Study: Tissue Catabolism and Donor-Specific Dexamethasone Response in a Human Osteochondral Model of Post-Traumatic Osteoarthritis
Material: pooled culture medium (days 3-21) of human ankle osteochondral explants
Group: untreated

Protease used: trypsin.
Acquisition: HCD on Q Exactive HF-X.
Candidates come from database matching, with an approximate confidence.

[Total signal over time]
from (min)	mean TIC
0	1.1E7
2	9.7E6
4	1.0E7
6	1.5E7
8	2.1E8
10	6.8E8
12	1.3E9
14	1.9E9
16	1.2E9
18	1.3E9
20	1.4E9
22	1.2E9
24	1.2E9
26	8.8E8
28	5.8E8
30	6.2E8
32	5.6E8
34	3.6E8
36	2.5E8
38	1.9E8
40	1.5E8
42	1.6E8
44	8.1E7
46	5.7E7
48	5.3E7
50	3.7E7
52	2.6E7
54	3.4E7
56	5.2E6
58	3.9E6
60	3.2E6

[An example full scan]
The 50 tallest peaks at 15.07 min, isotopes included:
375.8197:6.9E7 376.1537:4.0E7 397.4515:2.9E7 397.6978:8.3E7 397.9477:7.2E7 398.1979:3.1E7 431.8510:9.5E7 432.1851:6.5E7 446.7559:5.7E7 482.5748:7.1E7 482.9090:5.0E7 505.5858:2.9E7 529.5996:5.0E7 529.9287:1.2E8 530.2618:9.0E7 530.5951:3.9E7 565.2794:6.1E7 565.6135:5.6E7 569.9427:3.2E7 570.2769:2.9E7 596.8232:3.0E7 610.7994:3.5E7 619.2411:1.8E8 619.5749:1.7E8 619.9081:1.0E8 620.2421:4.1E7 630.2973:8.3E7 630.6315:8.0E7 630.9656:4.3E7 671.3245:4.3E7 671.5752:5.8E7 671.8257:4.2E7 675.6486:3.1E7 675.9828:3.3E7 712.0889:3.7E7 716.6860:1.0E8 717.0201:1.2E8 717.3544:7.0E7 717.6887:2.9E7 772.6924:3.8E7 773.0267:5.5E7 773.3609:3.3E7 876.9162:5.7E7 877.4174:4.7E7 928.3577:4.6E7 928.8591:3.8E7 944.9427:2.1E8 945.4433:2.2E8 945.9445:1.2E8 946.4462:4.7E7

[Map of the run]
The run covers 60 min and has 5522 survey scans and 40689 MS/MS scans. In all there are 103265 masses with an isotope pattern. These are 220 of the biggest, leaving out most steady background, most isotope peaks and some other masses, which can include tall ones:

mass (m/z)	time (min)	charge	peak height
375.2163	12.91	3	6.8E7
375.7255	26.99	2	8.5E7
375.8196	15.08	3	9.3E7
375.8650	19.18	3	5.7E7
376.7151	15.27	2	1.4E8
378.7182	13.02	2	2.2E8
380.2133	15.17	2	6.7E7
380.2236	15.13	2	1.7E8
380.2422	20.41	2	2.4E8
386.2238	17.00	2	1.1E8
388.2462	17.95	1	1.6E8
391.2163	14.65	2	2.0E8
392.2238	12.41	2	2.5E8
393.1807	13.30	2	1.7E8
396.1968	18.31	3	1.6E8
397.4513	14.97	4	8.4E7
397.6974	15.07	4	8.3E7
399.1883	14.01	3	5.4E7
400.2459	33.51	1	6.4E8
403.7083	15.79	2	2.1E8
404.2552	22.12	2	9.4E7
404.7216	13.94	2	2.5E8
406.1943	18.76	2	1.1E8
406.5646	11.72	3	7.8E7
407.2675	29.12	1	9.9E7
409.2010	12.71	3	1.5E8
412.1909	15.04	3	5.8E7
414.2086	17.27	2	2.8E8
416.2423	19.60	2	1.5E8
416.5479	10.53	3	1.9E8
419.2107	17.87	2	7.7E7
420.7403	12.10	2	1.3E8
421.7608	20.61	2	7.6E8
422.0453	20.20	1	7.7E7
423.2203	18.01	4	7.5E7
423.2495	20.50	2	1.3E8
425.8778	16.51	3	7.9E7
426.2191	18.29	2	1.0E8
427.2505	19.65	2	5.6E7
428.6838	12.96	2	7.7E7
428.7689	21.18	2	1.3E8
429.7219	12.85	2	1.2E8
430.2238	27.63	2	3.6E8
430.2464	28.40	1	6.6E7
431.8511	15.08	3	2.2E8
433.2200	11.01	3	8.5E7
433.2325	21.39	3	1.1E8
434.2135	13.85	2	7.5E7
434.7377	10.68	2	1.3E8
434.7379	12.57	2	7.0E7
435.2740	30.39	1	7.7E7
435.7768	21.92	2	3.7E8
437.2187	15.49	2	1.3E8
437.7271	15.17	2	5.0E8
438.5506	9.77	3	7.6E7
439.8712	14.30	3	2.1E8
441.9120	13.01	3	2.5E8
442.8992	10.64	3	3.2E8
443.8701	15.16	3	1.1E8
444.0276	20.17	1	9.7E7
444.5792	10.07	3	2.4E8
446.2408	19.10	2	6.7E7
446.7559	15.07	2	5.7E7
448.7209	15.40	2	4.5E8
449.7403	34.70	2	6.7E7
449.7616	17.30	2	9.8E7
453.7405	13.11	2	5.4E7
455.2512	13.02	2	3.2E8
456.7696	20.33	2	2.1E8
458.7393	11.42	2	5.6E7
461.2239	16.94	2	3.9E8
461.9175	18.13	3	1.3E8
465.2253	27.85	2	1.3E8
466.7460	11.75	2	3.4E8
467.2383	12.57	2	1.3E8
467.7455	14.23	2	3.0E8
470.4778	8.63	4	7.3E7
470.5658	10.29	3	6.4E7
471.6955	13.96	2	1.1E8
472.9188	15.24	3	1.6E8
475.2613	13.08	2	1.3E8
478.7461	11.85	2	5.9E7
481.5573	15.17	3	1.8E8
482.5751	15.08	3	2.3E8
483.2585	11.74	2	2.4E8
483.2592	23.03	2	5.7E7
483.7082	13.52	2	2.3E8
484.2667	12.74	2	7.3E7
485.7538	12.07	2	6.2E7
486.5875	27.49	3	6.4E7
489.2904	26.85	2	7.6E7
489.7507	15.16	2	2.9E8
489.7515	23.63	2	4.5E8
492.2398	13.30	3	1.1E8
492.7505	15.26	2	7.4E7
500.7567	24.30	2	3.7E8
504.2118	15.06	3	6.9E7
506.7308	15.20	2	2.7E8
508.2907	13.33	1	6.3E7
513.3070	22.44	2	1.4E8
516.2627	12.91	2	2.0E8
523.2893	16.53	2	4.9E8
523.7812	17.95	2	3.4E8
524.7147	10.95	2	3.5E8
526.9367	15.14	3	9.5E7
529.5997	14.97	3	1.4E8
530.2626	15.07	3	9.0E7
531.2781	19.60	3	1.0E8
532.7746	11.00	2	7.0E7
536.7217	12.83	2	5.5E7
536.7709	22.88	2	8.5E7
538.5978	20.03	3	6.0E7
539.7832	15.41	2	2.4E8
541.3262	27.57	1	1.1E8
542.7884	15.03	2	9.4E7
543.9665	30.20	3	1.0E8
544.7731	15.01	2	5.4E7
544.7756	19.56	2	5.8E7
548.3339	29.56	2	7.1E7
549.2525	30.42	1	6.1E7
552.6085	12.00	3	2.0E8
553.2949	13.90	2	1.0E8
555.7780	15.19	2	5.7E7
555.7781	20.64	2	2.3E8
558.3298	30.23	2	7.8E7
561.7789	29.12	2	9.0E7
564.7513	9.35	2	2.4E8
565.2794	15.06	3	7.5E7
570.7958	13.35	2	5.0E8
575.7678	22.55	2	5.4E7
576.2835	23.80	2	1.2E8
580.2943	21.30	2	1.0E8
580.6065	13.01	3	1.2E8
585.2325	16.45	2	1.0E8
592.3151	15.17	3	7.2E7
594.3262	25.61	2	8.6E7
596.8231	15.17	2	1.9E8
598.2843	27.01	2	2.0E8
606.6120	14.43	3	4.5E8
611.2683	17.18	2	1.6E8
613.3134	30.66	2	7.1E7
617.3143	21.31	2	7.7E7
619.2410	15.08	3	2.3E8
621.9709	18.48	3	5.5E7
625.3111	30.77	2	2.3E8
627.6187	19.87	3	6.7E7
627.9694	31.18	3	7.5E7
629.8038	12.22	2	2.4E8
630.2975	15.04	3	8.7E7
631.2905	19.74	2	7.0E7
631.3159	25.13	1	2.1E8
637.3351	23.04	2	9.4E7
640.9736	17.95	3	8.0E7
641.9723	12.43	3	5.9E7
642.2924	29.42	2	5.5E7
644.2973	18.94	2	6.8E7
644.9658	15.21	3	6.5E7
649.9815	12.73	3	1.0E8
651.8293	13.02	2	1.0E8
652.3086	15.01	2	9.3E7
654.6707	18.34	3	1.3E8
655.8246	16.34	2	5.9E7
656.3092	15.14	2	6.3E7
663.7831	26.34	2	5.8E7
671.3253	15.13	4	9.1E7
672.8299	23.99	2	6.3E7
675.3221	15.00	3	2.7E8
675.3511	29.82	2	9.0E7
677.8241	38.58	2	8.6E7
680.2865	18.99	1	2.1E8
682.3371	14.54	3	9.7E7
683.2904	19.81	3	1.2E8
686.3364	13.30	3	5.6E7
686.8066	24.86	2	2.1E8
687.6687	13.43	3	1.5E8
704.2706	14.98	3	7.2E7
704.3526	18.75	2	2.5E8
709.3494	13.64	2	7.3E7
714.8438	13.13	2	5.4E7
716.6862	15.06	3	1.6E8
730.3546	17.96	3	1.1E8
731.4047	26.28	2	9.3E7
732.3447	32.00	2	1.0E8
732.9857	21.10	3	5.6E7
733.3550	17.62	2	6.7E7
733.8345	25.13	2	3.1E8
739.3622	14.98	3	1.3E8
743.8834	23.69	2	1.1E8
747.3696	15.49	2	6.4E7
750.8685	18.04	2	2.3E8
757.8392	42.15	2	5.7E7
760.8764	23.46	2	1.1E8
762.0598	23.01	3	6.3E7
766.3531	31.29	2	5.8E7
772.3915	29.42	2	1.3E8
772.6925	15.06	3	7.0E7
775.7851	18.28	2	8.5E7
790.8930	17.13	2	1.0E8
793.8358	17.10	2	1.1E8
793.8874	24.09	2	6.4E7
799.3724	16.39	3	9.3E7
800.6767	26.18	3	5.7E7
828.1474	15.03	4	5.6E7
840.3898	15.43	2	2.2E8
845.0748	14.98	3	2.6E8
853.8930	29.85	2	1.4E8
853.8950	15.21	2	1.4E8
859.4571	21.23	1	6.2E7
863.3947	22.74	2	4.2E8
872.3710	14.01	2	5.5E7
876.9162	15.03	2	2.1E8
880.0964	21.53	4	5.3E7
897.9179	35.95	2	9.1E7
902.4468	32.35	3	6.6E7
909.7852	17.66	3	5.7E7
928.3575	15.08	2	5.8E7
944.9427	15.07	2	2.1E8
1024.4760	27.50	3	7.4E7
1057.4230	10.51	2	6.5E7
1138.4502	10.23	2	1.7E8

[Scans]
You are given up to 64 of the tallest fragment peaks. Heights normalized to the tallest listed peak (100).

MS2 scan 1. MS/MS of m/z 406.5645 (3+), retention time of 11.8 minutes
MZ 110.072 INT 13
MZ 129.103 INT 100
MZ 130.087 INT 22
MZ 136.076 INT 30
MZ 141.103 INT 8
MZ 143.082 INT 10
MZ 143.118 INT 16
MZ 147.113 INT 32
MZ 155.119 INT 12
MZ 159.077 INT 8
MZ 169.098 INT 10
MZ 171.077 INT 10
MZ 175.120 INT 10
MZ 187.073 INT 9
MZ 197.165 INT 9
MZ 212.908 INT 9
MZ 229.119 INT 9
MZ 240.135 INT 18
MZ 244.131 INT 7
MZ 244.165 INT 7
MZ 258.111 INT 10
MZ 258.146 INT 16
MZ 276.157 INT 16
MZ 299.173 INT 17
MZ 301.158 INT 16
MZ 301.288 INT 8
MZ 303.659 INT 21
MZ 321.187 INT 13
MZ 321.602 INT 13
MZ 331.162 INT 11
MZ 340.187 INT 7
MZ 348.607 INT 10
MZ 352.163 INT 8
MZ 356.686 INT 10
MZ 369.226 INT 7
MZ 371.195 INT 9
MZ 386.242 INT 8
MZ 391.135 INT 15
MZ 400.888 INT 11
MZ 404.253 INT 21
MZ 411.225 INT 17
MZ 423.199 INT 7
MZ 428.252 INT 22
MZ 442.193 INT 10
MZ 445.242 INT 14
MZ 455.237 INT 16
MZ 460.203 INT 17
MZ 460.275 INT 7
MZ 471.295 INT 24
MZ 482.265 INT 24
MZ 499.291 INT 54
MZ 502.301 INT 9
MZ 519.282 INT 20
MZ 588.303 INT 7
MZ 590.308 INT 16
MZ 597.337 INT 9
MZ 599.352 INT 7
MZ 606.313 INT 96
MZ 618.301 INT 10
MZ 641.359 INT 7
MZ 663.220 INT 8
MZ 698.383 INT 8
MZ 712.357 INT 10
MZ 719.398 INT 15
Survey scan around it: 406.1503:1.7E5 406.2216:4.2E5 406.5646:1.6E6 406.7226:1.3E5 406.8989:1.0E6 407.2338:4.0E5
Assignments: 147.113 y1 +K; 276.157 y2 +E; 404.253 y3 +K; 519.282 y4 +D; 606.313 y5 +S; 303.659 y5 2+; 719.398 y6 +I; 428.252 b4; 499.291 b5 +A; 129.103 y1-H2O; 130.087 y1-NH3; 258.146 y2-H2O; 386.242 y3-H2O; 588.303 y5-H2O; 340.187 b3-NH3; 411.225 b4-NH3; 482.265 b5-NH3; 471.295 a5; 400.888 p-NH3 3+; 258.111 int DAA; 331.162 int SDK; 371.195 int IDAA; 460.203 int SDKE
Sequences that fit:
#1 KIDAAISDKEK, probability 99%

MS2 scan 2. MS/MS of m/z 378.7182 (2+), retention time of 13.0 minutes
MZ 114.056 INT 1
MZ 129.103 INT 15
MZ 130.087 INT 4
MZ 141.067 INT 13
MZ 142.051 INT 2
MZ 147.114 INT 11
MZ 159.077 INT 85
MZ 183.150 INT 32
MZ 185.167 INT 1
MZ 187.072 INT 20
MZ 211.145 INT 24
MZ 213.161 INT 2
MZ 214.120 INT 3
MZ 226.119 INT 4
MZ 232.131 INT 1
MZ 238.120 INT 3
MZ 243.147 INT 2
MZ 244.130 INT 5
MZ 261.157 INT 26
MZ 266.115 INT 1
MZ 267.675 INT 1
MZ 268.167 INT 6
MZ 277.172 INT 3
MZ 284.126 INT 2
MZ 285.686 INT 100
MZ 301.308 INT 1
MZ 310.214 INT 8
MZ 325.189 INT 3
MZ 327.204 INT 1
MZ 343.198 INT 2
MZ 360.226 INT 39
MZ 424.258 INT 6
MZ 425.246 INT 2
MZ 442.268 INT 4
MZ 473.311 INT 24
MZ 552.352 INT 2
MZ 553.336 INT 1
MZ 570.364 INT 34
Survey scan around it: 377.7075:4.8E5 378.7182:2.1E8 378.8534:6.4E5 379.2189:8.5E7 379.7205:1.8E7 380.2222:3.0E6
Assignments: 147.114 y1 +K; 261.157 y2 +N; 360.226 y3 +V; 473.311 y4 +I; 570.364 y5 +P; 285.686 y5 2+; 187.072 b2 +DA; 284.126 b3 +P; 129.103 y1-H2O; 130.087 y1-NH3; 243.147 y2-H2O; 244.130 y2-NH3; 343.198 y3-NH3; 553.336 y5-NH3; 277.172 y5-NH3 2+; 266.115 b3-H2O; 159.077 a2; 183.150 int PI-CO; 185.167 int IV-CO; 211.145 int PI; 213.161 int IV; 214.120 int VN; 310.214 int PIV; 327.204 int IVN; 424.258 int PIVN
Sequences that fit:
#1 DAPIVNK, probability 99%

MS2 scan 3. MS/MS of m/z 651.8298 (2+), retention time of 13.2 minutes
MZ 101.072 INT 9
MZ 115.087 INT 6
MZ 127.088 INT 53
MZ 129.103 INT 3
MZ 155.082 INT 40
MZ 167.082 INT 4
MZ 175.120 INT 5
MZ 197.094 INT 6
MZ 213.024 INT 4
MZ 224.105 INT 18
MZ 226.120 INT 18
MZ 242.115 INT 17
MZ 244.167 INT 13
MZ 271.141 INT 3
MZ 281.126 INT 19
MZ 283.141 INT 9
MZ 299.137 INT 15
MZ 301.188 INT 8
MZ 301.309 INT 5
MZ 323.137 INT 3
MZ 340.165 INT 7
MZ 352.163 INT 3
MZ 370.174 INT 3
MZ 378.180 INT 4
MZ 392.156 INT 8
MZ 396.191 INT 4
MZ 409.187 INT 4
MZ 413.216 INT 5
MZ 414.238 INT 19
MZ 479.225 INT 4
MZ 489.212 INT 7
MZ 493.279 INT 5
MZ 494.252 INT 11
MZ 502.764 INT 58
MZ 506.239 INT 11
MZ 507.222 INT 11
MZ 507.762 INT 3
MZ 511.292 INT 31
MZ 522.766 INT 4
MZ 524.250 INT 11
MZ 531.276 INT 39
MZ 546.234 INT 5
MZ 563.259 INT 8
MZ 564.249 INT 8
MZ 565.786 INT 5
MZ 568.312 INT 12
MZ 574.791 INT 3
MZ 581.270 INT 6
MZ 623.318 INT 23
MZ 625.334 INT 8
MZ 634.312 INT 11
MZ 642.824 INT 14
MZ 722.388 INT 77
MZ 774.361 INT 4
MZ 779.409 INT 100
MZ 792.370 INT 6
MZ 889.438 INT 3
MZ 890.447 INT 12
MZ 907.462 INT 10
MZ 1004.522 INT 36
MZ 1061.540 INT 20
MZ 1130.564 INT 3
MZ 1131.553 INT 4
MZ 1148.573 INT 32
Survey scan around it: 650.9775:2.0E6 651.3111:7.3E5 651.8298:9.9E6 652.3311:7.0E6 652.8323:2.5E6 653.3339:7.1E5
Assignments: 244.167 y2 +PK; 301.188 y3 +G; 414.238 y4 +P[Oxidation]; 511.292 y5 +P; 568.312 y6 +G; 625.334 y7 +G; 722.388 y8 +P; 779.409 y9 +G; 907.462 y10 +Q; 1004.522 y11 +P; 502.764 y11 2+; 1061.540 y12 +G; 531.276 y12 2+; 1148.573 y13 +S; 574.791 y13 2+; 623.318 y14 2+ +P; 155.082 b2 +GP; 242.115 b3 +S; 299.137 b4 +G; 396.191 b5 +P; 524.250 b6 +Q; 581.270 b7 +G; 792.370 b10 +PGG; 129.103 y1-H2O; 890.447 y10-NH3; 494.252 y11-NH3 2+; 522.766 y12-NH3 2+; 1130.564 y13-H2O; 1131.553 y13-NH3; 565.786 y13-H2O 2+; 224.105 b3-H2O; 281.126 b4-H2O; 378.180 b5-H2O; 506.239 b6-H2O; 507.222 b6-NH3; 563.259 b7-H2O; 564.249 b7-NH3; 774.361 b10-H2O; 127.088 a2; 271.141 a4; 642.824 p-H2O 2+; 226.120 int PQ; 283.141 int GPQ; 340.165 int GPQG; 370.174 int SGPQ; 479.225 int PGGPP[Oxidation]G; 101.072 immonium Q
Sequences that fit:
#1 GPSGPQGPGGPP[Oxidation]GPK, probability 90%

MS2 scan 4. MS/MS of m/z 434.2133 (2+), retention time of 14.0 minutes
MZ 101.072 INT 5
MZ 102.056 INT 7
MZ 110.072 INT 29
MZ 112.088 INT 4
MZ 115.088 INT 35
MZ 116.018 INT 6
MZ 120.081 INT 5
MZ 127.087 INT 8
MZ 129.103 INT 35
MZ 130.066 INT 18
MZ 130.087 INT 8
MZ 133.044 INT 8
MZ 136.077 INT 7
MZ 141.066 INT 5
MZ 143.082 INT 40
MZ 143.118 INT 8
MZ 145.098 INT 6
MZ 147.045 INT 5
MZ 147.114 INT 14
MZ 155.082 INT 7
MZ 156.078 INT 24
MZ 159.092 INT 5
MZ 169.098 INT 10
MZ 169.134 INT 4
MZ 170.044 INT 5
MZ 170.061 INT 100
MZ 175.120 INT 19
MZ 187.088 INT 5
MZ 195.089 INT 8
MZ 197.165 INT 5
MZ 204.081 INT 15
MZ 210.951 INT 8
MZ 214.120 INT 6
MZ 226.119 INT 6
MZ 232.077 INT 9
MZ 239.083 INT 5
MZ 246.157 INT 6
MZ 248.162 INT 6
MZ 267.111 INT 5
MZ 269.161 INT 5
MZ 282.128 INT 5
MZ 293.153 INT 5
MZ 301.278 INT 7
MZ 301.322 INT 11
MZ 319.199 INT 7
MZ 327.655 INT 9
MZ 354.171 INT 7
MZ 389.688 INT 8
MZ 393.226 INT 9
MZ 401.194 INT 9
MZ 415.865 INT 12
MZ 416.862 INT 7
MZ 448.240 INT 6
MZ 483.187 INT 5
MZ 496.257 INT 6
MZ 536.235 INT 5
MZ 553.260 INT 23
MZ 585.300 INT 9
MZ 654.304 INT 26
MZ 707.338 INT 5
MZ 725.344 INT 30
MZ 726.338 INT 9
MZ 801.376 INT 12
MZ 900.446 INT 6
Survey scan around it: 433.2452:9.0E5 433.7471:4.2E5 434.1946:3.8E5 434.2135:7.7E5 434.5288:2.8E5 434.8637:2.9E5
Assignments: 175.120 y1 +R; 246.157 y2 +A; 393.226 y3 +F; 553.260 y4 +C[Carbamidomethyl]; 654.304 y5 +T; 327.655 y5 2+; 725.344 y6 +A; 143.082 b2 +AA; 214.120 b3 +A; 536.235 y4-NH3; 707.338 y6-H2O; 354.171 y6-H2O 2+; 389.688 y7-H2O 2+; 115.088 a2; 112.088 immonium R-NH3; 120.081 immonium F; 133.044 immonium C(cam)
Sequences that fit:
#1 AAATC[Carbamidomethyl]FAR, probability 99%

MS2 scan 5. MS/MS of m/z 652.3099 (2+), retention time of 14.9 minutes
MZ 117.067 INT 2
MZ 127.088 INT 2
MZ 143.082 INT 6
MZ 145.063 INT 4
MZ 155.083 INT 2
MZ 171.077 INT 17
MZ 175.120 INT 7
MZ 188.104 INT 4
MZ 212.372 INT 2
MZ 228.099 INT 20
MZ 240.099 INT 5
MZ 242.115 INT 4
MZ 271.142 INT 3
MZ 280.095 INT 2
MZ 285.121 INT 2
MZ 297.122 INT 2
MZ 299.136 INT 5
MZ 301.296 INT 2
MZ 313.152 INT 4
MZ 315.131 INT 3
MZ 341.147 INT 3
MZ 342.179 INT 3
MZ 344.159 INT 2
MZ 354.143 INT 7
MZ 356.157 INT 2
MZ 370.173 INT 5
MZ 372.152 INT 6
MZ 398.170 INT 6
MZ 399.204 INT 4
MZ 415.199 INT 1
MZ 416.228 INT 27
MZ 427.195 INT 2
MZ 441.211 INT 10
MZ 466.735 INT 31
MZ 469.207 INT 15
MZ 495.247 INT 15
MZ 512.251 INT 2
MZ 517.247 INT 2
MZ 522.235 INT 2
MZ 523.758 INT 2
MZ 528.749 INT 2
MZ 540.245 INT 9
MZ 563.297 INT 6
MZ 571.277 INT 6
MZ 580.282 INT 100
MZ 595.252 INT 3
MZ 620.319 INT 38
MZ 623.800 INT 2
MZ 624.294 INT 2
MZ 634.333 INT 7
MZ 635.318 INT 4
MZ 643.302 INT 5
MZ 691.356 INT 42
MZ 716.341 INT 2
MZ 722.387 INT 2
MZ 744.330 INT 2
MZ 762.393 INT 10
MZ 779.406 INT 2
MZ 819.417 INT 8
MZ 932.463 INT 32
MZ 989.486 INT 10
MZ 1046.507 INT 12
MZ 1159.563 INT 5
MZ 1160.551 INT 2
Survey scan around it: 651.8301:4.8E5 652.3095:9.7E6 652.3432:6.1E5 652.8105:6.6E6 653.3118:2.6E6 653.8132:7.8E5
Assignments: 175.120 y1 +R; 416.228 y4 +P[Oxidation]GA; 563.297 y5 +F; 620.319 y6 +G; 691.356 y7 +A; 762.393 y8 +A; 819.417 y9 +G; 932.463 y10 +P[Oxidation]; 466.735 y10 2+; 989.486 y11 +G; 495.247 y11 2+; 1046.507 y12 +G; 523.758 y12 2+; 1159.563 y13 +P[Oxidation]; 580.282 y13 2+; 623.800 y14 2+ +S; 145.063 b2 +GS; 315.131 b4 +P[Oxidation]G; 372.152 b5 +G; 399.204 y4-NH3; 240.099 b3-H2O; 297.122 b4-H2O; 354.143 b5-H2O; 595.252 b8-H2O; 117.067 a2; 344.159 a5; 643.302 p-H2O 2+; 143.082 int AA; 171.077 int P[Oxidation]G; 228.099 int P[Oxidation]GG; 242.115 int P[Oxidation]GA; 285.121 int GGP[Oxidation]G; 299.136 int GP[Oxidation]GA; 313.152 int P[Oxidation]GAA; 341.147 int P[Oxidation]GGP[Oxidation]; 370.173 int P[Oxidation]GAAG; 398.170 int P[Oxidation]GGP[Oxidation]G; 469.207 int P[Oxidation]GGP[Oxidation]GA; 517.247 int P[Oxidation]GAAGF
Sequences that fit:
#1 GSP[Oxidation]GGP[Oxidation]GAAGFP[Oxidation]GAR, probability 75%

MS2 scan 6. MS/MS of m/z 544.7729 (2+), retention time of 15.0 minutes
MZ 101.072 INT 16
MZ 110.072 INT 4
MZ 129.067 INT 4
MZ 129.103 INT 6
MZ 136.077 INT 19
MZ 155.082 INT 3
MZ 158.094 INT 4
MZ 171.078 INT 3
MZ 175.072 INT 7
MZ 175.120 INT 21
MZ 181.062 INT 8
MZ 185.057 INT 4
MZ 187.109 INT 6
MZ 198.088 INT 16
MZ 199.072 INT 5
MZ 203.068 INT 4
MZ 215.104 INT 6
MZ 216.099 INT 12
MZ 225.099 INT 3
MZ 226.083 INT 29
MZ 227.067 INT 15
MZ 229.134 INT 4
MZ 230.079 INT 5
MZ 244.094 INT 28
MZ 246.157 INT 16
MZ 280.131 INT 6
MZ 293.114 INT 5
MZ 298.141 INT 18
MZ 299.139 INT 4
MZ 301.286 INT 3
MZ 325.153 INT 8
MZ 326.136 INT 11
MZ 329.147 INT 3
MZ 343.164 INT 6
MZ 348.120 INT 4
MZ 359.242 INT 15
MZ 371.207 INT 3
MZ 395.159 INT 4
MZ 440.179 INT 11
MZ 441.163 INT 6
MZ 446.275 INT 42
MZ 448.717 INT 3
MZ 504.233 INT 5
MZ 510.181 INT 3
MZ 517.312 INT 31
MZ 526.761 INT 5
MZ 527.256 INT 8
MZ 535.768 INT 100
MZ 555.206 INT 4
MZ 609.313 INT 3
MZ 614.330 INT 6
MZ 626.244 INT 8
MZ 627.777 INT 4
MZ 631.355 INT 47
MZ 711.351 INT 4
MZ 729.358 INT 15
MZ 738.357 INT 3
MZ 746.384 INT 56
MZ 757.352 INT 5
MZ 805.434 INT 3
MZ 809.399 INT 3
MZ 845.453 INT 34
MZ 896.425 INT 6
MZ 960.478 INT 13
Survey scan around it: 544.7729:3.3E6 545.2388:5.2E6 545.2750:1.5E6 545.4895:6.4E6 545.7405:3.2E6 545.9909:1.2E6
Assignments: 175.120 y1 +R; 246.157 y2 +A; 359.242 y3 +L; 446.275 y4 +S; 517.312 y5 +A; 631.355 y6 +N; 746.384 y7 +D; 845.453 y8 +V; 960.478 y9 +D; 244.094 b2 +QD; 343.164 b3 +V; 158.094 y1-NH3; 229.134 y2-NH3; 614.330 y6-NH3; 729.358 y7-NH3; 226.083 b2-H2O; 227.067 b2-NH3; 325.153 b3-H2O; 326.136 b3-NH3; 440.179 b4-H2O; 441.163 b4-NH3; 555.206 b5-NH3; 626.244 b6-NH3; 101.072 a1; 216.099 a2; 535.768 p-H2O 2+; 187.109 int DV-CO; 215.104 int DV; 230.079 int DN; 329.147 int VDN
Sequences that fit:
#1 QDVDNASLAR, probability 99%
Another precursor seems to contribute: DSYETSQLDDQSAETHSHK/4 at m/z 545.24, with 203.068 b2; 371.207 y3; 609.313 y5; 738.357 y6; 809.399 y7; 896.425 y8

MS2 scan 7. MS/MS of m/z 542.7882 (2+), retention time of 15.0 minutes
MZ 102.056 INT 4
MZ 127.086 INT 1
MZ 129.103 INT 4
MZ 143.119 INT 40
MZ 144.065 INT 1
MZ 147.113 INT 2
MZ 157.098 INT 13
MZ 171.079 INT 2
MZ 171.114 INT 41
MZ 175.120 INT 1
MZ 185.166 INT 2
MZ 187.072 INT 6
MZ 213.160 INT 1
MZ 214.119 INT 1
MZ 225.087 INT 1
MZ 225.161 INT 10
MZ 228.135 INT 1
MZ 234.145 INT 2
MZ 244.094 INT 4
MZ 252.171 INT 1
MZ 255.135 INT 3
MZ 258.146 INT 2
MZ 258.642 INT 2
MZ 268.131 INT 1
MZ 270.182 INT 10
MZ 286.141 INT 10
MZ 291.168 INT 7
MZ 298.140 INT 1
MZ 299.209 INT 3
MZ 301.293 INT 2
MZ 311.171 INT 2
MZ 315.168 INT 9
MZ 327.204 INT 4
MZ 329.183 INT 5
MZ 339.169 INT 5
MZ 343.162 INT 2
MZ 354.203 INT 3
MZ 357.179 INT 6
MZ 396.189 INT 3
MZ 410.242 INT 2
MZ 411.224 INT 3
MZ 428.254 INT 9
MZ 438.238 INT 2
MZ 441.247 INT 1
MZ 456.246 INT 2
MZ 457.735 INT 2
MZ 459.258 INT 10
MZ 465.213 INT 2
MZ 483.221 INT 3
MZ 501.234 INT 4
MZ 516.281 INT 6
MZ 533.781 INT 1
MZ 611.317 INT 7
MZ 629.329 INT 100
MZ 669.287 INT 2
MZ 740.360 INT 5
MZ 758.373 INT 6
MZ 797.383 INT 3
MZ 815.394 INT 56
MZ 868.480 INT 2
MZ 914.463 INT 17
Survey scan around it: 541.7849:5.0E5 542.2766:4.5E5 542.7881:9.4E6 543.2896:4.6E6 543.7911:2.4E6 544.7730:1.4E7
Assignments: 147.113 y1 +K; 234.145 y2 +S; 291.168 y3 +G; 459.258 y5 +PA; 516.281 y6 +G; 258.642 y6 2+; 629.329 y7 +P[Oxidation]; 315.168 y7 2+; 758.373 y8 +E; 815.394 y9 +G; 914.463 y10 +V; 457.735 y10 2+; 171.114 b2 +GL; 270.182 b3 +V; 327.204 b4 +G; 456.246 b5 +E; 129.103 y1-H2O; 441.247 y5-H2O; 611.317 y7-H2O; 740.360 y8-H2O; 797.383 y9-H2O; 252.171 b3-H2O; 438.238 b5-H2O; 143.119 a2; 299.209 a4; 428.254 a5; 533.781 p-H2O 2+; 157.098 int VG; 171.079 int P[Oxidation]G; 185.166 int LV-CO; 187.072 int GE; 213.160 int LV; 268.131 int P[Oxidation]GP; 286.141 int VGE; 339.169 int P[Oxidation]GPA; 396.189 int P[Oxidation]GPAG; 483.221 int P[Oxidation]GPAGS; 102.056 immonium E
Sequences that fit:
#1 GLVGEP[Oxidation]GPAGSK, probability 90%

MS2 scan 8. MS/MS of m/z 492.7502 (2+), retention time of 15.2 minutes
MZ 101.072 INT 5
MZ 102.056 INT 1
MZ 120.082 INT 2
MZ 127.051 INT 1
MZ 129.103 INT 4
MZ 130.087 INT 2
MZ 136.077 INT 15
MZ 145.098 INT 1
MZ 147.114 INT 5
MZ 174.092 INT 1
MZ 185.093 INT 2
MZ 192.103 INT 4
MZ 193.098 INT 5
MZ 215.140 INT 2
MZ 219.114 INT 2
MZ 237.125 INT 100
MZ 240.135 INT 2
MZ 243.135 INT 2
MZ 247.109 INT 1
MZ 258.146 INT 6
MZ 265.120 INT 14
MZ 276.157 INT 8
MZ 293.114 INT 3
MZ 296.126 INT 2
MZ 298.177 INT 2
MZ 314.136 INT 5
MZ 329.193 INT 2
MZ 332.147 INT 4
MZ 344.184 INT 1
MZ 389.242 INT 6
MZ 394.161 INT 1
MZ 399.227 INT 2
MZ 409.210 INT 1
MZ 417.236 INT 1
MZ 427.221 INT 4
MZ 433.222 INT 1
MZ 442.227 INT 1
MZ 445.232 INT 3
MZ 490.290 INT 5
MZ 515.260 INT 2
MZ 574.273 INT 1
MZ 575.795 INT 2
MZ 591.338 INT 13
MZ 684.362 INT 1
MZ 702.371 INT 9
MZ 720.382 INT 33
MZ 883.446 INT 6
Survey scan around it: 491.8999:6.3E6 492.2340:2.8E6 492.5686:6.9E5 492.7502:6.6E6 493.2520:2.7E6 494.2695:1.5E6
Assignments: 147.114 y1 +K; 276.157 y2 +E; 389.242 y3 +L; 490.290 y4 +T; 591.338 y5 +T; 720.382 y6 +E; 883.446 y7 +Y; 442.227 y7 2+; 265.120 b2 +TY; 394.161 b3 +E; 129.103 y1-H2O; 130.087 y1-NH3; 258.146 y2-H2O; 702.371 y6-H2O; 433.222 y7-H2O 2+; 247.109 b2-H2O; 237.125 a2; 215.140 int TL; 243.135 int LE; 293.114 int YE; 314.136 int ETT-H2O; 332.147 int ETT; 344.184 int TLE; 445.232 int ETTL; 102.056 immonium E; 136.077 immonium Y
Sequences that fit:
#1 TYETTLEK, probability 99%

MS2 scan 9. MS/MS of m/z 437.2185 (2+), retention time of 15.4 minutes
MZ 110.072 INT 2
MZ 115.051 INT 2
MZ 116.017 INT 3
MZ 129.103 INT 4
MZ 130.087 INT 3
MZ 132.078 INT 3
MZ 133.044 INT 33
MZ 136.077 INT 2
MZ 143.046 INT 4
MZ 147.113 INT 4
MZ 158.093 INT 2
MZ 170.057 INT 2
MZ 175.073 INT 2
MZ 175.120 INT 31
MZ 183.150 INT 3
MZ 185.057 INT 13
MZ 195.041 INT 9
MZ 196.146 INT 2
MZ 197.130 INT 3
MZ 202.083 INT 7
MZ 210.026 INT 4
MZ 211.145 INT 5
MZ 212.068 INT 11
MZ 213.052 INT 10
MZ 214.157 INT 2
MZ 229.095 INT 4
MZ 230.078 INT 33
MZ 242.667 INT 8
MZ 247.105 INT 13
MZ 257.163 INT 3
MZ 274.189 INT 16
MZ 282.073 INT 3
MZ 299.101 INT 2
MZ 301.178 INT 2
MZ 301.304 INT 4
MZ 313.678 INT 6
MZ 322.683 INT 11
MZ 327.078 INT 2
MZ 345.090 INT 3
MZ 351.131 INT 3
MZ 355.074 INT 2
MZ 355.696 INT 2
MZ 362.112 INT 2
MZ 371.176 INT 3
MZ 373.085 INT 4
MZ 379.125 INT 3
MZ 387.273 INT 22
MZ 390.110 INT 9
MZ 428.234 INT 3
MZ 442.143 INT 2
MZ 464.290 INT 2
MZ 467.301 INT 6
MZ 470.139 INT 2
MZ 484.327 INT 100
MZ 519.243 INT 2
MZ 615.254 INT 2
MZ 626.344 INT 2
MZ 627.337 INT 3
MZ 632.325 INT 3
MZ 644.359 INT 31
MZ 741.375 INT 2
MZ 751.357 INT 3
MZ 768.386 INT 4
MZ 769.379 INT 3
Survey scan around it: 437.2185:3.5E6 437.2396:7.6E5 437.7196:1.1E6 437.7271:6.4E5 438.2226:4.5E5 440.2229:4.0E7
Assignments: 175.120 y1 +R; 274.189 y2 +V; 387.273 y3 +L; 484.327 y4 +P; 242.667 y4 2+; 644.359 y5 +C[Carbamidomethyl]; 322.683 y5 2+; 230.078 b2 +DN; 390.110 b3 +C[Carbamidomethyl]; 158.093 y1-NH3; 257.163 y2-NH3; 467.301 y4-NH3; 627.337 y5-NH3; 741.375 y6-NH3; 212.068 b2-H2O; 213.052 b2-NH3; 373.085 b3-NH3; 470.139 b4-NH3; 202.083 a2; 362.112 a3; 183.150 int PL-CO; 211.145 int PL; 371.176 int C[Carbamidomethyl]PL; 133.044 immonium C(cam)
Sequences that fit:
#1 DNC[Carbamidomethyl]PLVR, probability 99%

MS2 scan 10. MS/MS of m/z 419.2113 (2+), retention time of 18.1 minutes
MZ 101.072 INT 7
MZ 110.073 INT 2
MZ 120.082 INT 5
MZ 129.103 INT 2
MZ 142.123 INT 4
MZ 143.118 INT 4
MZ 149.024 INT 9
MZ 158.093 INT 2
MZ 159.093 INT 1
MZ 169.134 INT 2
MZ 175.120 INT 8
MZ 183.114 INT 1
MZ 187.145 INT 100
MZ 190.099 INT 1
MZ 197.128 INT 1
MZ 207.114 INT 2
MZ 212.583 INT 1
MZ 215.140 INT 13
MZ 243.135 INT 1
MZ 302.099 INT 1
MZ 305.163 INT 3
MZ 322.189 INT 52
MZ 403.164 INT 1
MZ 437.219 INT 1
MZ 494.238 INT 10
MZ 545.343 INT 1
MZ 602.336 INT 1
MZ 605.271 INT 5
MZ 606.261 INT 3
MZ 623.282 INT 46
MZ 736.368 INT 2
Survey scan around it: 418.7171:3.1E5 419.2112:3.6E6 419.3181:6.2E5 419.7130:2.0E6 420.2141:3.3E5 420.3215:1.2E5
Assignments: 175.120 y1 +R; 322.189 y2 +F; 437.219 y3 +D; 494.238 y4 +G; 623.282 y5 +E; 736.368 y6 +I; 215.140 b2 +TI; 158.093 y1-NH3; 305.163 y2-NH3; 605.271 y5-H2O; 606.261 y5-NH3; 197.128 b2-H2O; 187.145 a2; 243.135 int IE; 302.099 int EGD; 120.082 immonium F
Sequences that fit:
#1 TIEGDFR, probability 99%

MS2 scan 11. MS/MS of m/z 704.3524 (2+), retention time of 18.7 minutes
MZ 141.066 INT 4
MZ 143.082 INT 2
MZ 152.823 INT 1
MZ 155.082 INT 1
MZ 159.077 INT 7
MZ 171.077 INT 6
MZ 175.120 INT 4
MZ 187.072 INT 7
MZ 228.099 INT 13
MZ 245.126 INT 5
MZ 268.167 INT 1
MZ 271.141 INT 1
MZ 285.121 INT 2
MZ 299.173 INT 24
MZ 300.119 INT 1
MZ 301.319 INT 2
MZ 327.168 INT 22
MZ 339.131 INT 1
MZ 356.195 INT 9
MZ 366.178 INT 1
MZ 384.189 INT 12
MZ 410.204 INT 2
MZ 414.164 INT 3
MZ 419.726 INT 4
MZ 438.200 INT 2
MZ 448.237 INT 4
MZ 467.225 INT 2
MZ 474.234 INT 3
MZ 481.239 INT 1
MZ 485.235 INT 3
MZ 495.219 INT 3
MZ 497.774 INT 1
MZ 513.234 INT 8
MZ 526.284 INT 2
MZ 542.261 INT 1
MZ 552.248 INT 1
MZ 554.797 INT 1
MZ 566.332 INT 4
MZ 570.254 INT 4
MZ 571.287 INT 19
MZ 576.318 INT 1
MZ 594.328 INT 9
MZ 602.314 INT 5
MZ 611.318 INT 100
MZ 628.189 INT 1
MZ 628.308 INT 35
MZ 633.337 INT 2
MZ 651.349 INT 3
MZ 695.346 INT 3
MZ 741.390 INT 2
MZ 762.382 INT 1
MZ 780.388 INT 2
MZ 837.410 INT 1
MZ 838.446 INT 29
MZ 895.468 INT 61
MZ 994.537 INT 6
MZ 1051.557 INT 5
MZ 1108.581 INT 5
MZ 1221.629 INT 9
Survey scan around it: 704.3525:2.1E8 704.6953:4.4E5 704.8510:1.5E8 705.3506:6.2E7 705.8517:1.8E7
Assignments: 175.120 y1 +R; 474.234 y4 +P[Oxidation]GE; 571.287 y5 +P; 628.308 y6 +G; 741.390 y7 +I; 838.446 y8 +P; 419.726 y8 2+; 895.468 y9 +G; 448.237 y9 2+; 994.537 y10 +V; 497.774 y10 2+; 1051.557 y11 +G; 526.284 y11 2+; 1108.581 y12 +G; 554.797 y12 2+; 1221.629 y13 +P[Oxidation]; 611.318 y13 2+; 187.072 b2 +GE; 300.119 b3 +P[Oxidation]; 414.164 b5 +GG; 513.234 b6 +V; 570.254 b7 +G; 780.388 b9 +PI; 837.410 b10 +G; 602.314 y13-H2O 2+; 339.131 b4-H2O; 495.219 b6-H2O; 552.248 b7-H2O; 762.382 b9-H2O; 159.077 a2; 485.235 a6; 542.261 a7; 695.346 p-H2O 2+; 143.082 int P[Oxidation]G-CO; 155.082 int GP; 171.077 int P[Oxidation]G; 228.099 int P[Oxidation]GG; 268.167 int GPI; 271.141 int GGVG; 327.168 int P[Oxidation]GGV; 384.189 int P[Oxidation]GGVG
Sequences that fit:
#1 GEP[Oxidation]GGVGPIGPP[Oxidation]GER, probability 75%

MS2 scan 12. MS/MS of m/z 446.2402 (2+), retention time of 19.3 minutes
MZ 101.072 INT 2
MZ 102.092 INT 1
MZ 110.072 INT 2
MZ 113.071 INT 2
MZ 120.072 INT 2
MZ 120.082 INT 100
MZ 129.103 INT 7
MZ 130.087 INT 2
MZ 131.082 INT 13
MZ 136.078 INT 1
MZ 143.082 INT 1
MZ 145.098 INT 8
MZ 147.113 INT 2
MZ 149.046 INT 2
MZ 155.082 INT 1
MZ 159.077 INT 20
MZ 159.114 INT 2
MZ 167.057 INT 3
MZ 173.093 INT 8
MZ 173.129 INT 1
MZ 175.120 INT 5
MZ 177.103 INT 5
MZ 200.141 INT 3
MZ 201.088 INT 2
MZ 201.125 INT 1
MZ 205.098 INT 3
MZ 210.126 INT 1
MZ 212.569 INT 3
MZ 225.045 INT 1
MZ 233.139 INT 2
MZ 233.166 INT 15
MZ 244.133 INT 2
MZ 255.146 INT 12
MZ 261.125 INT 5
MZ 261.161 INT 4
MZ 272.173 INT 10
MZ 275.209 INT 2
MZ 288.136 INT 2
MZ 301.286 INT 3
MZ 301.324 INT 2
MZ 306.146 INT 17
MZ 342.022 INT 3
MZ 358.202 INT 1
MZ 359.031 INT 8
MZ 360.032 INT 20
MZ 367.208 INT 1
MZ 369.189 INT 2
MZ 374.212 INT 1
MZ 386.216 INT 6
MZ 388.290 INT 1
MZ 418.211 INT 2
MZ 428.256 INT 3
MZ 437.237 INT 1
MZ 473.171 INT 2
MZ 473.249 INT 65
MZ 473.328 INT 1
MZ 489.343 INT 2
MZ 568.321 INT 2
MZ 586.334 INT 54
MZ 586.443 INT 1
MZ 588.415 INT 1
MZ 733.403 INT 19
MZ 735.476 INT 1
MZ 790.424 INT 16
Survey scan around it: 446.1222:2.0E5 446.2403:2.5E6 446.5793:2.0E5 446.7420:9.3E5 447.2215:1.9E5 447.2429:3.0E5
Assignments: 175.120 y1 +R; 272.173 y2 +P; 386.216 y3 +N; 473.249 y4 +S; 586.334 y5 +L; 733.403 y6 +F; 367.208 y6 2+; 790.424 y7 +G; 159.077 b2 +TG; 306.146 b3 +F; 255.146 y2-NH3; 369.189 y3-NH3; 568.321 y5-H2O; 358.202 y6-H2O 2+; 288.136 b3-H2O; 131.082 a2; 437.237 p-H2O 2+; 173.129 int LS-CO; 177.103 int GF-CO; 201.125 int LS; 205.098 int GF; 233.166 int FL-CO; 261.161 int FL; 120.082 immonium F
Sequences that fit:
#1 TGFLSNPR, probability 99%

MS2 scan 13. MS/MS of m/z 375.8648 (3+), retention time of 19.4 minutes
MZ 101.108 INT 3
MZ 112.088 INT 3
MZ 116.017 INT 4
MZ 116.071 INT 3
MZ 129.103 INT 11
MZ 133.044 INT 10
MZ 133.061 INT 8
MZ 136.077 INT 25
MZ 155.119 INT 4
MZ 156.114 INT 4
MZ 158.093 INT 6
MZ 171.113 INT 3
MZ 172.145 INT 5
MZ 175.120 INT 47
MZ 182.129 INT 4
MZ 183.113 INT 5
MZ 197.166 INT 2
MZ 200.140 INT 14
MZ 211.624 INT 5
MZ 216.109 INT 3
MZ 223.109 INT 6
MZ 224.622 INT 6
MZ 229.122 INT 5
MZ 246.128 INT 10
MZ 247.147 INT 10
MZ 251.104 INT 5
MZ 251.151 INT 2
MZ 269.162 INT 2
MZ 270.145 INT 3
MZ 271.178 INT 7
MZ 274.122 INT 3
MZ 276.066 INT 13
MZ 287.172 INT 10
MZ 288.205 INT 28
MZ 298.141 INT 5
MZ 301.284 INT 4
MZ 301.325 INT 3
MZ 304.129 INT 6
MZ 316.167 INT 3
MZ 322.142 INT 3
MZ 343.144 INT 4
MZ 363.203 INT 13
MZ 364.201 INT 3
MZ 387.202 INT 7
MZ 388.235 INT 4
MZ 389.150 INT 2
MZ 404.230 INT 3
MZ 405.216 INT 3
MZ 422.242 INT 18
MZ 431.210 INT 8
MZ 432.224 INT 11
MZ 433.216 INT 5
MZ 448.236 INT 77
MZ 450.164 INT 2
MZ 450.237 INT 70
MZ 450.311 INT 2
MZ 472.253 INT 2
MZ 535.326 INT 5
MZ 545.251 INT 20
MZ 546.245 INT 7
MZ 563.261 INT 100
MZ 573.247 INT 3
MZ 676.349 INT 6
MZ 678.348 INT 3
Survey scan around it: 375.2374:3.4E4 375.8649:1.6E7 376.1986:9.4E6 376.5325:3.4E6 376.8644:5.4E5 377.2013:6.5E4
Assignments: 175.120 y1 +R; 288.205 y2 +I; 448.236 y3 +C[Carbamidomethyl]; 224.622 y3 2+; 563.261 y4 +D; 676.349 y5 +L; 200.140 b2 +KA; 287.172 b3 +S; 450.237 b4 +Y; 678.348 b6 +LD; 158.093 y1-NH3; 271.178 y2-NH3; 431.210 y3-NH3; 216.109 y3-NH3 2+; 545.251 y4-H2O; 182.129 b2-H2O; 183.113 b2-NH3; 269.162 b3-H2O; 270.145 b3-NH3; 432.224 b4-H2O; 101.108 a1; 172.145 a2; 422.242 a4; 223.109 int SY-CO; 246.128 int C[Carbamidomethyl]I-CO; 251.104 int SY; 274.122 int C[Carbamidomethyl]I; 276.066 int DC[Carbamidomethyl]; 304.129 int ASY-H2O; 322.142 int ASY; 389.150 int LDC[Carbamidomethyl]; 112.088 immonium R-NH3; 133.044 immonium C(cam); 136.077 immonium Y
Sequences that fit:
#1 KASYLDC[Carbamidomethyl]IR, probability 99%

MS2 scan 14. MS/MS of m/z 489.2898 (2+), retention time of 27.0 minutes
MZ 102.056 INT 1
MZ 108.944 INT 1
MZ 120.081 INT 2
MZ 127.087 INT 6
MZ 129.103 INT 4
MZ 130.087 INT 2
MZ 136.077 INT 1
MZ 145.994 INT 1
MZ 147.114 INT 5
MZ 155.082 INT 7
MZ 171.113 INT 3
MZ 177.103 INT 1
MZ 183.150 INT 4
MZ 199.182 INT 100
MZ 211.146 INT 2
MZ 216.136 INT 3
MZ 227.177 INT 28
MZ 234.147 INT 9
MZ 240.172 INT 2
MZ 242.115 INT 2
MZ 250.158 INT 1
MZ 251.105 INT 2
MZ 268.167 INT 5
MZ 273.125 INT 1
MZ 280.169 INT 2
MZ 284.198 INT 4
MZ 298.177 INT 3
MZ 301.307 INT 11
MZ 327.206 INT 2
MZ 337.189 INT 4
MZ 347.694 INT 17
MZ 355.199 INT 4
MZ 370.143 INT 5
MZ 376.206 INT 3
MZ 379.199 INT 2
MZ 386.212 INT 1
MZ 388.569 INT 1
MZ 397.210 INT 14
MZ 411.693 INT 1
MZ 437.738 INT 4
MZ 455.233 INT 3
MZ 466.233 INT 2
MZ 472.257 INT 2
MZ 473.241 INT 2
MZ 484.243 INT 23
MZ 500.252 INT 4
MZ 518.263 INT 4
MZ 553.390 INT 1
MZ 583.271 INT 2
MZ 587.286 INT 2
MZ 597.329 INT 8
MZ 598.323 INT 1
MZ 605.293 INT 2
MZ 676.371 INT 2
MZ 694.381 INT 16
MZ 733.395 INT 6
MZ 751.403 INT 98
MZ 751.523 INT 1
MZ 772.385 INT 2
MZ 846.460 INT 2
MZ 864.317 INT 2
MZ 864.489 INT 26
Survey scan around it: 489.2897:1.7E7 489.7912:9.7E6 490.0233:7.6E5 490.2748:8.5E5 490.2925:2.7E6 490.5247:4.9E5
Assignments: 147.114 y1 +K; 234.147 y2 +S; 397.210 y3 +Y; 484.243 y4 +S; 597.329 y5 +L; 694.381 y6 +P; 347.694 y6 2+; 751.403 y7 +G; 376.206 y7 2+; 864.489 y8 +L; 227.177 b2 +IL; 284.198 b3 +G; 129.103 y1-H2O; 130.087 y1-NH3; 216.136 y2-H2O; 379.199 y3-H2O; 466.233 y4-H2O; 676.371 y6-H2O; 733.395 y7-H2O; 199.182 a2; 127.087 int GP-CO; 155.082 int GP; 171.113 int LG; 183.150 int PL-CO; 211.146 int PL; 251.105 int SY; 268.167 int LGP; 280.169 int PLS-H2O; 298.177 int PLS; 355.199 int GPLS; 136.077 immonium Y
Sequences that fit:
#1 ILGPLSYSK, probability 99%

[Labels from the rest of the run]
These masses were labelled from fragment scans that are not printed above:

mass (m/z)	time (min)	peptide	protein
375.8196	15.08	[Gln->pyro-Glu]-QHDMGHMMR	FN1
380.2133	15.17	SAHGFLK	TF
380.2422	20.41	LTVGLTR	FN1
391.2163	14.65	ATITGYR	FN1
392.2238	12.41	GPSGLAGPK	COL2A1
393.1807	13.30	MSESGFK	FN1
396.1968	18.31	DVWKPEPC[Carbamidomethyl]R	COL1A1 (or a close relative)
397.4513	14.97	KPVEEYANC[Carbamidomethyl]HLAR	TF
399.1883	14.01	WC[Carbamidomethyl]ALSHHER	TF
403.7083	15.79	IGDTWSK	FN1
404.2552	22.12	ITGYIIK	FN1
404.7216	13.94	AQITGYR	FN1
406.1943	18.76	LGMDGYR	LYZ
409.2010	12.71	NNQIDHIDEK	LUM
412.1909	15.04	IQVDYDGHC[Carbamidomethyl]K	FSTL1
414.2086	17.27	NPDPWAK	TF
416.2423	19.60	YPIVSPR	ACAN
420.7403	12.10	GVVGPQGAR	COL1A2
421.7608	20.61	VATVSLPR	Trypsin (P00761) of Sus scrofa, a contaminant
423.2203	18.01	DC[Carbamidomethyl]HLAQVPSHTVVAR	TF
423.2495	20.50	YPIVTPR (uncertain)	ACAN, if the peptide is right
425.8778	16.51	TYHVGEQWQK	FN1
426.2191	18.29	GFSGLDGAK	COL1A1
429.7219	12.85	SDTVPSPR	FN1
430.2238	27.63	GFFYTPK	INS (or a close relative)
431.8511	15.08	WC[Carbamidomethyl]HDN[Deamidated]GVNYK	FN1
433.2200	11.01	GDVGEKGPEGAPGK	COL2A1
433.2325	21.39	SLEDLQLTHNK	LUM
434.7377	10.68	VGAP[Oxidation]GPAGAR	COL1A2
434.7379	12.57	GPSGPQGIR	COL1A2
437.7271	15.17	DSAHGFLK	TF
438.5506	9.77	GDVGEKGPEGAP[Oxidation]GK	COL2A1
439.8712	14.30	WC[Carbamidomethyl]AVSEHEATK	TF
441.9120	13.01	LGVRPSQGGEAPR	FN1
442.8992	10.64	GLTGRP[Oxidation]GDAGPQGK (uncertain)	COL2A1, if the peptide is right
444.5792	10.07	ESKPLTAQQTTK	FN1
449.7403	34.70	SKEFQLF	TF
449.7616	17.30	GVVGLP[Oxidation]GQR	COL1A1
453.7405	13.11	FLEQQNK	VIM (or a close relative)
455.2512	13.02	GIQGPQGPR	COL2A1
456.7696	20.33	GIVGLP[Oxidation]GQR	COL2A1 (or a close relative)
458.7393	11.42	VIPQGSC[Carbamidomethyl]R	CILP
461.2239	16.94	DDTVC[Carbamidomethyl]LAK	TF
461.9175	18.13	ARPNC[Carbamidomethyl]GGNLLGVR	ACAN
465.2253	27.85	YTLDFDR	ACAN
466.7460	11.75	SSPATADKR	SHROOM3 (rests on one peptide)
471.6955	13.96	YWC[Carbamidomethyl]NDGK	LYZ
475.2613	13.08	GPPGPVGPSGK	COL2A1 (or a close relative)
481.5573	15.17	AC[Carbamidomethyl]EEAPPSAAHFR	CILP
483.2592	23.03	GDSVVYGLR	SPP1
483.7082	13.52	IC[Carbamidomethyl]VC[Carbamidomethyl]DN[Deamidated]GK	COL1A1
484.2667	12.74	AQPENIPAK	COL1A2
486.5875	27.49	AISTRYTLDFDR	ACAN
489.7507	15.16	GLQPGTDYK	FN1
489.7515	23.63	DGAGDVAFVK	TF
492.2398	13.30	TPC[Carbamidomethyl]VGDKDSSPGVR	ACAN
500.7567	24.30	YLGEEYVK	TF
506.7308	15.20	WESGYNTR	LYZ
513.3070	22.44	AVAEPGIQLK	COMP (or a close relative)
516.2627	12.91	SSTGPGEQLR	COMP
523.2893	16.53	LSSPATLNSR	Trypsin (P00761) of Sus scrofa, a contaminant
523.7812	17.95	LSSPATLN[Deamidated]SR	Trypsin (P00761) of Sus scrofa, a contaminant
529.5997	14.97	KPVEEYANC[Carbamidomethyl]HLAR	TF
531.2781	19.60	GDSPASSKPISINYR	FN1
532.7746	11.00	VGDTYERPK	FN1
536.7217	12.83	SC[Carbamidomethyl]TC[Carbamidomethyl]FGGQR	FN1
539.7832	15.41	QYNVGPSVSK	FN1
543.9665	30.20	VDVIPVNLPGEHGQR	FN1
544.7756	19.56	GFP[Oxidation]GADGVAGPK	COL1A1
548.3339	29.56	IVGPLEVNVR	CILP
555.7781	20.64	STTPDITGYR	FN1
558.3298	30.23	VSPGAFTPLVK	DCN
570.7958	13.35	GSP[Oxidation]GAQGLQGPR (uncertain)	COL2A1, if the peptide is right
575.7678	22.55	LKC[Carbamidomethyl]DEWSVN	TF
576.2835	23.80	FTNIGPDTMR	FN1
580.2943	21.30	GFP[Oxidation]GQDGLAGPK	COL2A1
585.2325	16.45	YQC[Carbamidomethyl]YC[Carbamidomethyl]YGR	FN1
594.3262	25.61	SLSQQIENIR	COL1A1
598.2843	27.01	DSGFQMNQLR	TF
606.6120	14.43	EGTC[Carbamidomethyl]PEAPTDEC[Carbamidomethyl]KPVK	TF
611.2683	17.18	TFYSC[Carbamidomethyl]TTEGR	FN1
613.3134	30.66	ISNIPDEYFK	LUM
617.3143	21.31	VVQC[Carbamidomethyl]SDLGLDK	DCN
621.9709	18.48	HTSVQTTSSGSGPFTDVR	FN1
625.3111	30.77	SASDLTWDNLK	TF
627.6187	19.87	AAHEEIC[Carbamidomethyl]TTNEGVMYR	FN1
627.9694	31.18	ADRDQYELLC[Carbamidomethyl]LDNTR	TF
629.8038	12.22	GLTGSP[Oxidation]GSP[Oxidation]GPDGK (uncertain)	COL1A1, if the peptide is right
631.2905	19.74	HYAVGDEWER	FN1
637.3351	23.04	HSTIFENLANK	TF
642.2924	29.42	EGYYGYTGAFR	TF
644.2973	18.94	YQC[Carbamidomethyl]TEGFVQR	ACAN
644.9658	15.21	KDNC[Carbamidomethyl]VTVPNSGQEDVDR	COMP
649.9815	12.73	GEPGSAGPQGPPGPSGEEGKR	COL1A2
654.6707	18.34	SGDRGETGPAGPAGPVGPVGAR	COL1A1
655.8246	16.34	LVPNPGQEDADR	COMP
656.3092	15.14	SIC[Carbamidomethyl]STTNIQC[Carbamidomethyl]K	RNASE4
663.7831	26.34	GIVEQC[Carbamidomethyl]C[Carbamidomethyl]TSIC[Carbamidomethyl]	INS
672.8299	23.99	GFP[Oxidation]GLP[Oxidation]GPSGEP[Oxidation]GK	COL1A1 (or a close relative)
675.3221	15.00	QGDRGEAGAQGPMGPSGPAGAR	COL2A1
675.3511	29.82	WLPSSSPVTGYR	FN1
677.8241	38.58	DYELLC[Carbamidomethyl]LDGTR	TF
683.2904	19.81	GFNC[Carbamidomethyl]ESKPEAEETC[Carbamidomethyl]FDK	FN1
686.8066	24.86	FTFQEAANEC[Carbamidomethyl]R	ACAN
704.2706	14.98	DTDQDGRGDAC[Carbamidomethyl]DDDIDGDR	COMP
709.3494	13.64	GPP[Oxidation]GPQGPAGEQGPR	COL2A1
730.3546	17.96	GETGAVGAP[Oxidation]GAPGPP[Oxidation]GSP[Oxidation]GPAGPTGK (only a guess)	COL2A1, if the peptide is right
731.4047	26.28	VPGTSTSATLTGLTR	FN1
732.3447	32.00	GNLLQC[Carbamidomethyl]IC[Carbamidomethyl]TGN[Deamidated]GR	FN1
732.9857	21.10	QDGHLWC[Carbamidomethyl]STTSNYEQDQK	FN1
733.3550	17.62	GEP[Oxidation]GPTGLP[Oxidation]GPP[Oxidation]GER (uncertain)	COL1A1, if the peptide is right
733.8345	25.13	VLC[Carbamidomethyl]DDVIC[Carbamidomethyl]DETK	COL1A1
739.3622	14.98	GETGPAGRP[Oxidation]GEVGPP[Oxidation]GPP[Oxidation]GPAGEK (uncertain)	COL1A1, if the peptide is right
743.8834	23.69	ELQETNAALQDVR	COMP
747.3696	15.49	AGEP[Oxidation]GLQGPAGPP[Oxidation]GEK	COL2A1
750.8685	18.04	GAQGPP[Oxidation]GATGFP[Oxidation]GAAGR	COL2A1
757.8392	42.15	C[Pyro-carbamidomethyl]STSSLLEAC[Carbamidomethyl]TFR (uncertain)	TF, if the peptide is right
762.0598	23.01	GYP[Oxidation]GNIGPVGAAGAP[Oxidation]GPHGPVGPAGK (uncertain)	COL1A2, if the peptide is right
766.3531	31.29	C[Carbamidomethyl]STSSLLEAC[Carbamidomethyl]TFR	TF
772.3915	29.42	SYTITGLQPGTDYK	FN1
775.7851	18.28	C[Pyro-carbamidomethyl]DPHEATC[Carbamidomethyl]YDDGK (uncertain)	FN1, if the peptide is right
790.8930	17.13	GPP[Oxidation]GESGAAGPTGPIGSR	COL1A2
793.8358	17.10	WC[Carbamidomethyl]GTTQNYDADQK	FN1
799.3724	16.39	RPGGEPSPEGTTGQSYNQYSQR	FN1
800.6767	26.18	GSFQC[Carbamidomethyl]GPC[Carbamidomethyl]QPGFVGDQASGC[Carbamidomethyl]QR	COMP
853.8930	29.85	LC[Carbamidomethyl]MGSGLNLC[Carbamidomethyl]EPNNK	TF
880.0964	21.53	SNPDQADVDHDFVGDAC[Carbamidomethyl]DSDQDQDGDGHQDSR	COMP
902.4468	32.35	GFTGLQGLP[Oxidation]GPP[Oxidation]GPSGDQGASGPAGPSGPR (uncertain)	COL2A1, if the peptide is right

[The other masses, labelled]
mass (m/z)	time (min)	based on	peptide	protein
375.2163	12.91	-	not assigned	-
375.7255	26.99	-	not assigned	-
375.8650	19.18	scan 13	KASYLDC[Carbamidomethyl]IR	TF
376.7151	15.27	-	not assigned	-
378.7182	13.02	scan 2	DAPIVNK	FN1
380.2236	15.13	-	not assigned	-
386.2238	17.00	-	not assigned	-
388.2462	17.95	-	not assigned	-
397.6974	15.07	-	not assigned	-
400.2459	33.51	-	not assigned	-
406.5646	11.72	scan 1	KIDAAISDKEK	MMP3
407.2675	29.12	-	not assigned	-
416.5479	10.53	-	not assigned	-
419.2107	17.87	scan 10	TIEGDFR	ACAN
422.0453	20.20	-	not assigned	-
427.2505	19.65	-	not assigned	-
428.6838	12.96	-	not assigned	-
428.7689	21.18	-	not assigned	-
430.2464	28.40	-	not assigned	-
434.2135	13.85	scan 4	AAATC[Carbamidomethyl]FAR	PLA2G2A
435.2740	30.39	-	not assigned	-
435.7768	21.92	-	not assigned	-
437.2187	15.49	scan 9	DNC[Carbamidomethyl]PLVR	COMP
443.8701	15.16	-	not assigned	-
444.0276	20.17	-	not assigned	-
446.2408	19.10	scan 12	TGFLSNPR	CILP
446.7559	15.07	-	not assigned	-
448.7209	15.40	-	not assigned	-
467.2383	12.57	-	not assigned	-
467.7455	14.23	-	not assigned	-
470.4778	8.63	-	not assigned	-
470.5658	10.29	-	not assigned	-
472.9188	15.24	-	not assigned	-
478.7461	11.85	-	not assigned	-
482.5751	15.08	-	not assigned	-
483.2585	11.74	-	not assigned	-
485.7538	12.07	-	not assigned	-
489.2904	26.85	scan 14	ILGPLSYSK	LUM
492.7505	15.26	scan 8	TYETTLEK	ALB
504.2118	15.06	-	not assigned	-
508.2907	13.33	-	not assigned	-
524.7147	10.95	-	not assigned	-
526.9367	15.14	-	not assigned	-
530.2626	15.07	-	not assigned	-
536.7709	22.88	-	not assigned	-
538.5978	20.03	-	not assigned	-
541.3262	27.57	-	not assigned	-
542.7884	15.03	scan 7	GLVGEP[Oxidation]GPAGSK	COL1A2
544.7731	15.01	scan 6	QDVDNASLAR	VIM
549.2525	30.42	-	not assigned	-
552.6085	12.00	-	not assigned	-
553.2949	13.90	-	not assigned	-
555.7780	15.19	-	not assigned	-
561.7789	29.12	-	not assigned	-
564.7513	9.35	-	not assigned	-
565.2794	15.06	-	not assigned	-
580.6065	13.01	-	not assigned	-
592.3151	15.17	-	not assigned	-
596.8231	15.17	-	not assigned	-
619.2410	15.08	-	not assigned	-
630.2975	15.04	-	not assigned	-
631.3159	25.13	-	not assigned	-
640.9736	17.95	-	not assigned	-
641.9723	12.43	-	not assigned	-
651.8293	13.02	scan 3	GPSGPQGPGGPP[Oxidation]GPK	COL1A1
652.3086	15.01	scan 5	GSP[Oxidation]GGP[Oxidation]GAAGFP[Oxidation]GAR (uncertain)	COL3A1, if the peptide is right
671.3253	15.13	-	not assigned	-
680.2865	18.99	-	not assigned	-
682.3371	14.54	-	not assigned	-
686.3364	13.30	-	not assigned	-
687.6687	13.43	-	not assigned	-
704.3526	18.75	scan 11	GEP[Oxidation]GGVGPIGPP[Oxidation]GER (uncertain)	COL2A1, if the peptide is right
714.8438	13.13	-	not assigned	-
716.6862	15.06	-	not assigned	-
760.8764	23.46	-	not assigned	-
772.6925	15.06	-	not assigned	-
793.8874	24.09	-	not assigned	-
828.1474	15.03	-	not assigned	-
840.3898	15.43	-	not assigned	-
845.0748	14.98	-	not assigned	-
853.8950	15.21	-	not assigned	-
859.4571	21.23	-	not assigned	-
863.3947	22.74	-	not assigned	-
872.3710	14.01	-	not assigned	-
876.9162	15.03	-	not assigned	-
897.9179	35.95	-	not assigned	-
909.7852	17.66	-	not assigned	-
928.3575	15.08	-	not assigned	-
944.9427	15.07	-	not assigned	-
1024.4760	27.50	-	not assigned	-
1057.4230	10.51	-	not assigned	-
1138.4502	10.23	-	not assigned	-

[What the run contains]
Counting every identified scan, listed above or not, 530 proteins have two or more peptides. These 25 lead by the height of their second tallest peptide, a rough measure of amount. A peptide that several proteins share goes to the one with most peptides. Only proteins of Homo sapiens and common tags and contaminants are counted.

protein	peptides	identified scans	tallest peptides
Trypsin (P00761, Sus scrofa), a common contaminant	13	50	7.6E8 4.9E8 1.4E7
Serotransferrin (TF, P02787)	131	421	5.0E8 4.5E8 4.5E8
Collagen alpha-1(II) chain (COL2A1, P02458)	83	203	5.0E8 3.2E8 3.2E8
Fibronectin (FN1, P02751)	204	488	2.9E8 2.5E8 2.5E8
Collagen alpha-1(I) chain (COL1A1, P02452)	89	243	3.1E8 2.4E8 2.3E8
Aggrecan core protein (ACAN, P16112)	70	164	2.2E8 2.1E8 1.5E8
Cartilage oligomeric matrix protein (COMP, P49747)	72	194	2.0E8 1.4E8 1.3E8
Collagen alpha-2(I) chain (COL1A2, P08123)	78	186	1.3E8 1.3E8 1.0E8
Lumican (LUM, P51884)	25	75	1.5E8 1.1E8 7.6E7
Lysozyme C (LYZ, P61626)	23	52	2.7E8 1.1E8 1.1E8
Decorin (DCN, P07585)	21	42	7.8E7 7.7E7 4.6E7
Albumin (ALB, P02768)	44	70	1.1E8 7.4E7 4.6E7
Cartilage intermediate layer protein 1 (CILP, O75339)	62	129	1.8E8 7.1E7 6.7E7
Insulin (INS, P01308)	7	16	3.6E8 5.8E7 4.2E7
Vimentin (VIM, P08670)	40	69	5.4E7 5.4E7 3.0E7
Stromelysin-1 (MMP3, P08254)	35	77	7.8E7 5.1E7 4.9E7
SPARC (SPARC, P09486)	30	57	5.1E7 4.3E7 4.1E7
Collagen alpha-1(III) chain (COL3A1, P02461)	36	72	9.3E7 4.1E7 3.5E7
Alpha-1-antitrypsin (SERPINA1, P01009)	36	64	4.8E7 4.1E7 4.1E7
Transforming growth factor-beta-induced protein ig-h3 (TGFBI, Q15582)	37	61	5.1E7 3.7E7 3.3E7
Chitinase-3-like protein 1 (CHI3L1, P36222)	21	35	4.2E7 3.3E7 2.9E7
Osteopontin (SPP1, P10451)	17	30	5.7E7 3.3E7 1.2E7
Procollagen C-endopeptidase enhancer 1 (PCOLCE, Q15113)	24	38	3.2E7 3.1E7 1.2E7
Metalloproteinase inhibitor 1 (TIMP1, P01033)	10	16	4.8E7 2.9E7 2.5E7
Phospholipase A2, membrane associated (PLA2G2A, P14555)	12	16	7.5E7 2.7E7 2.3E7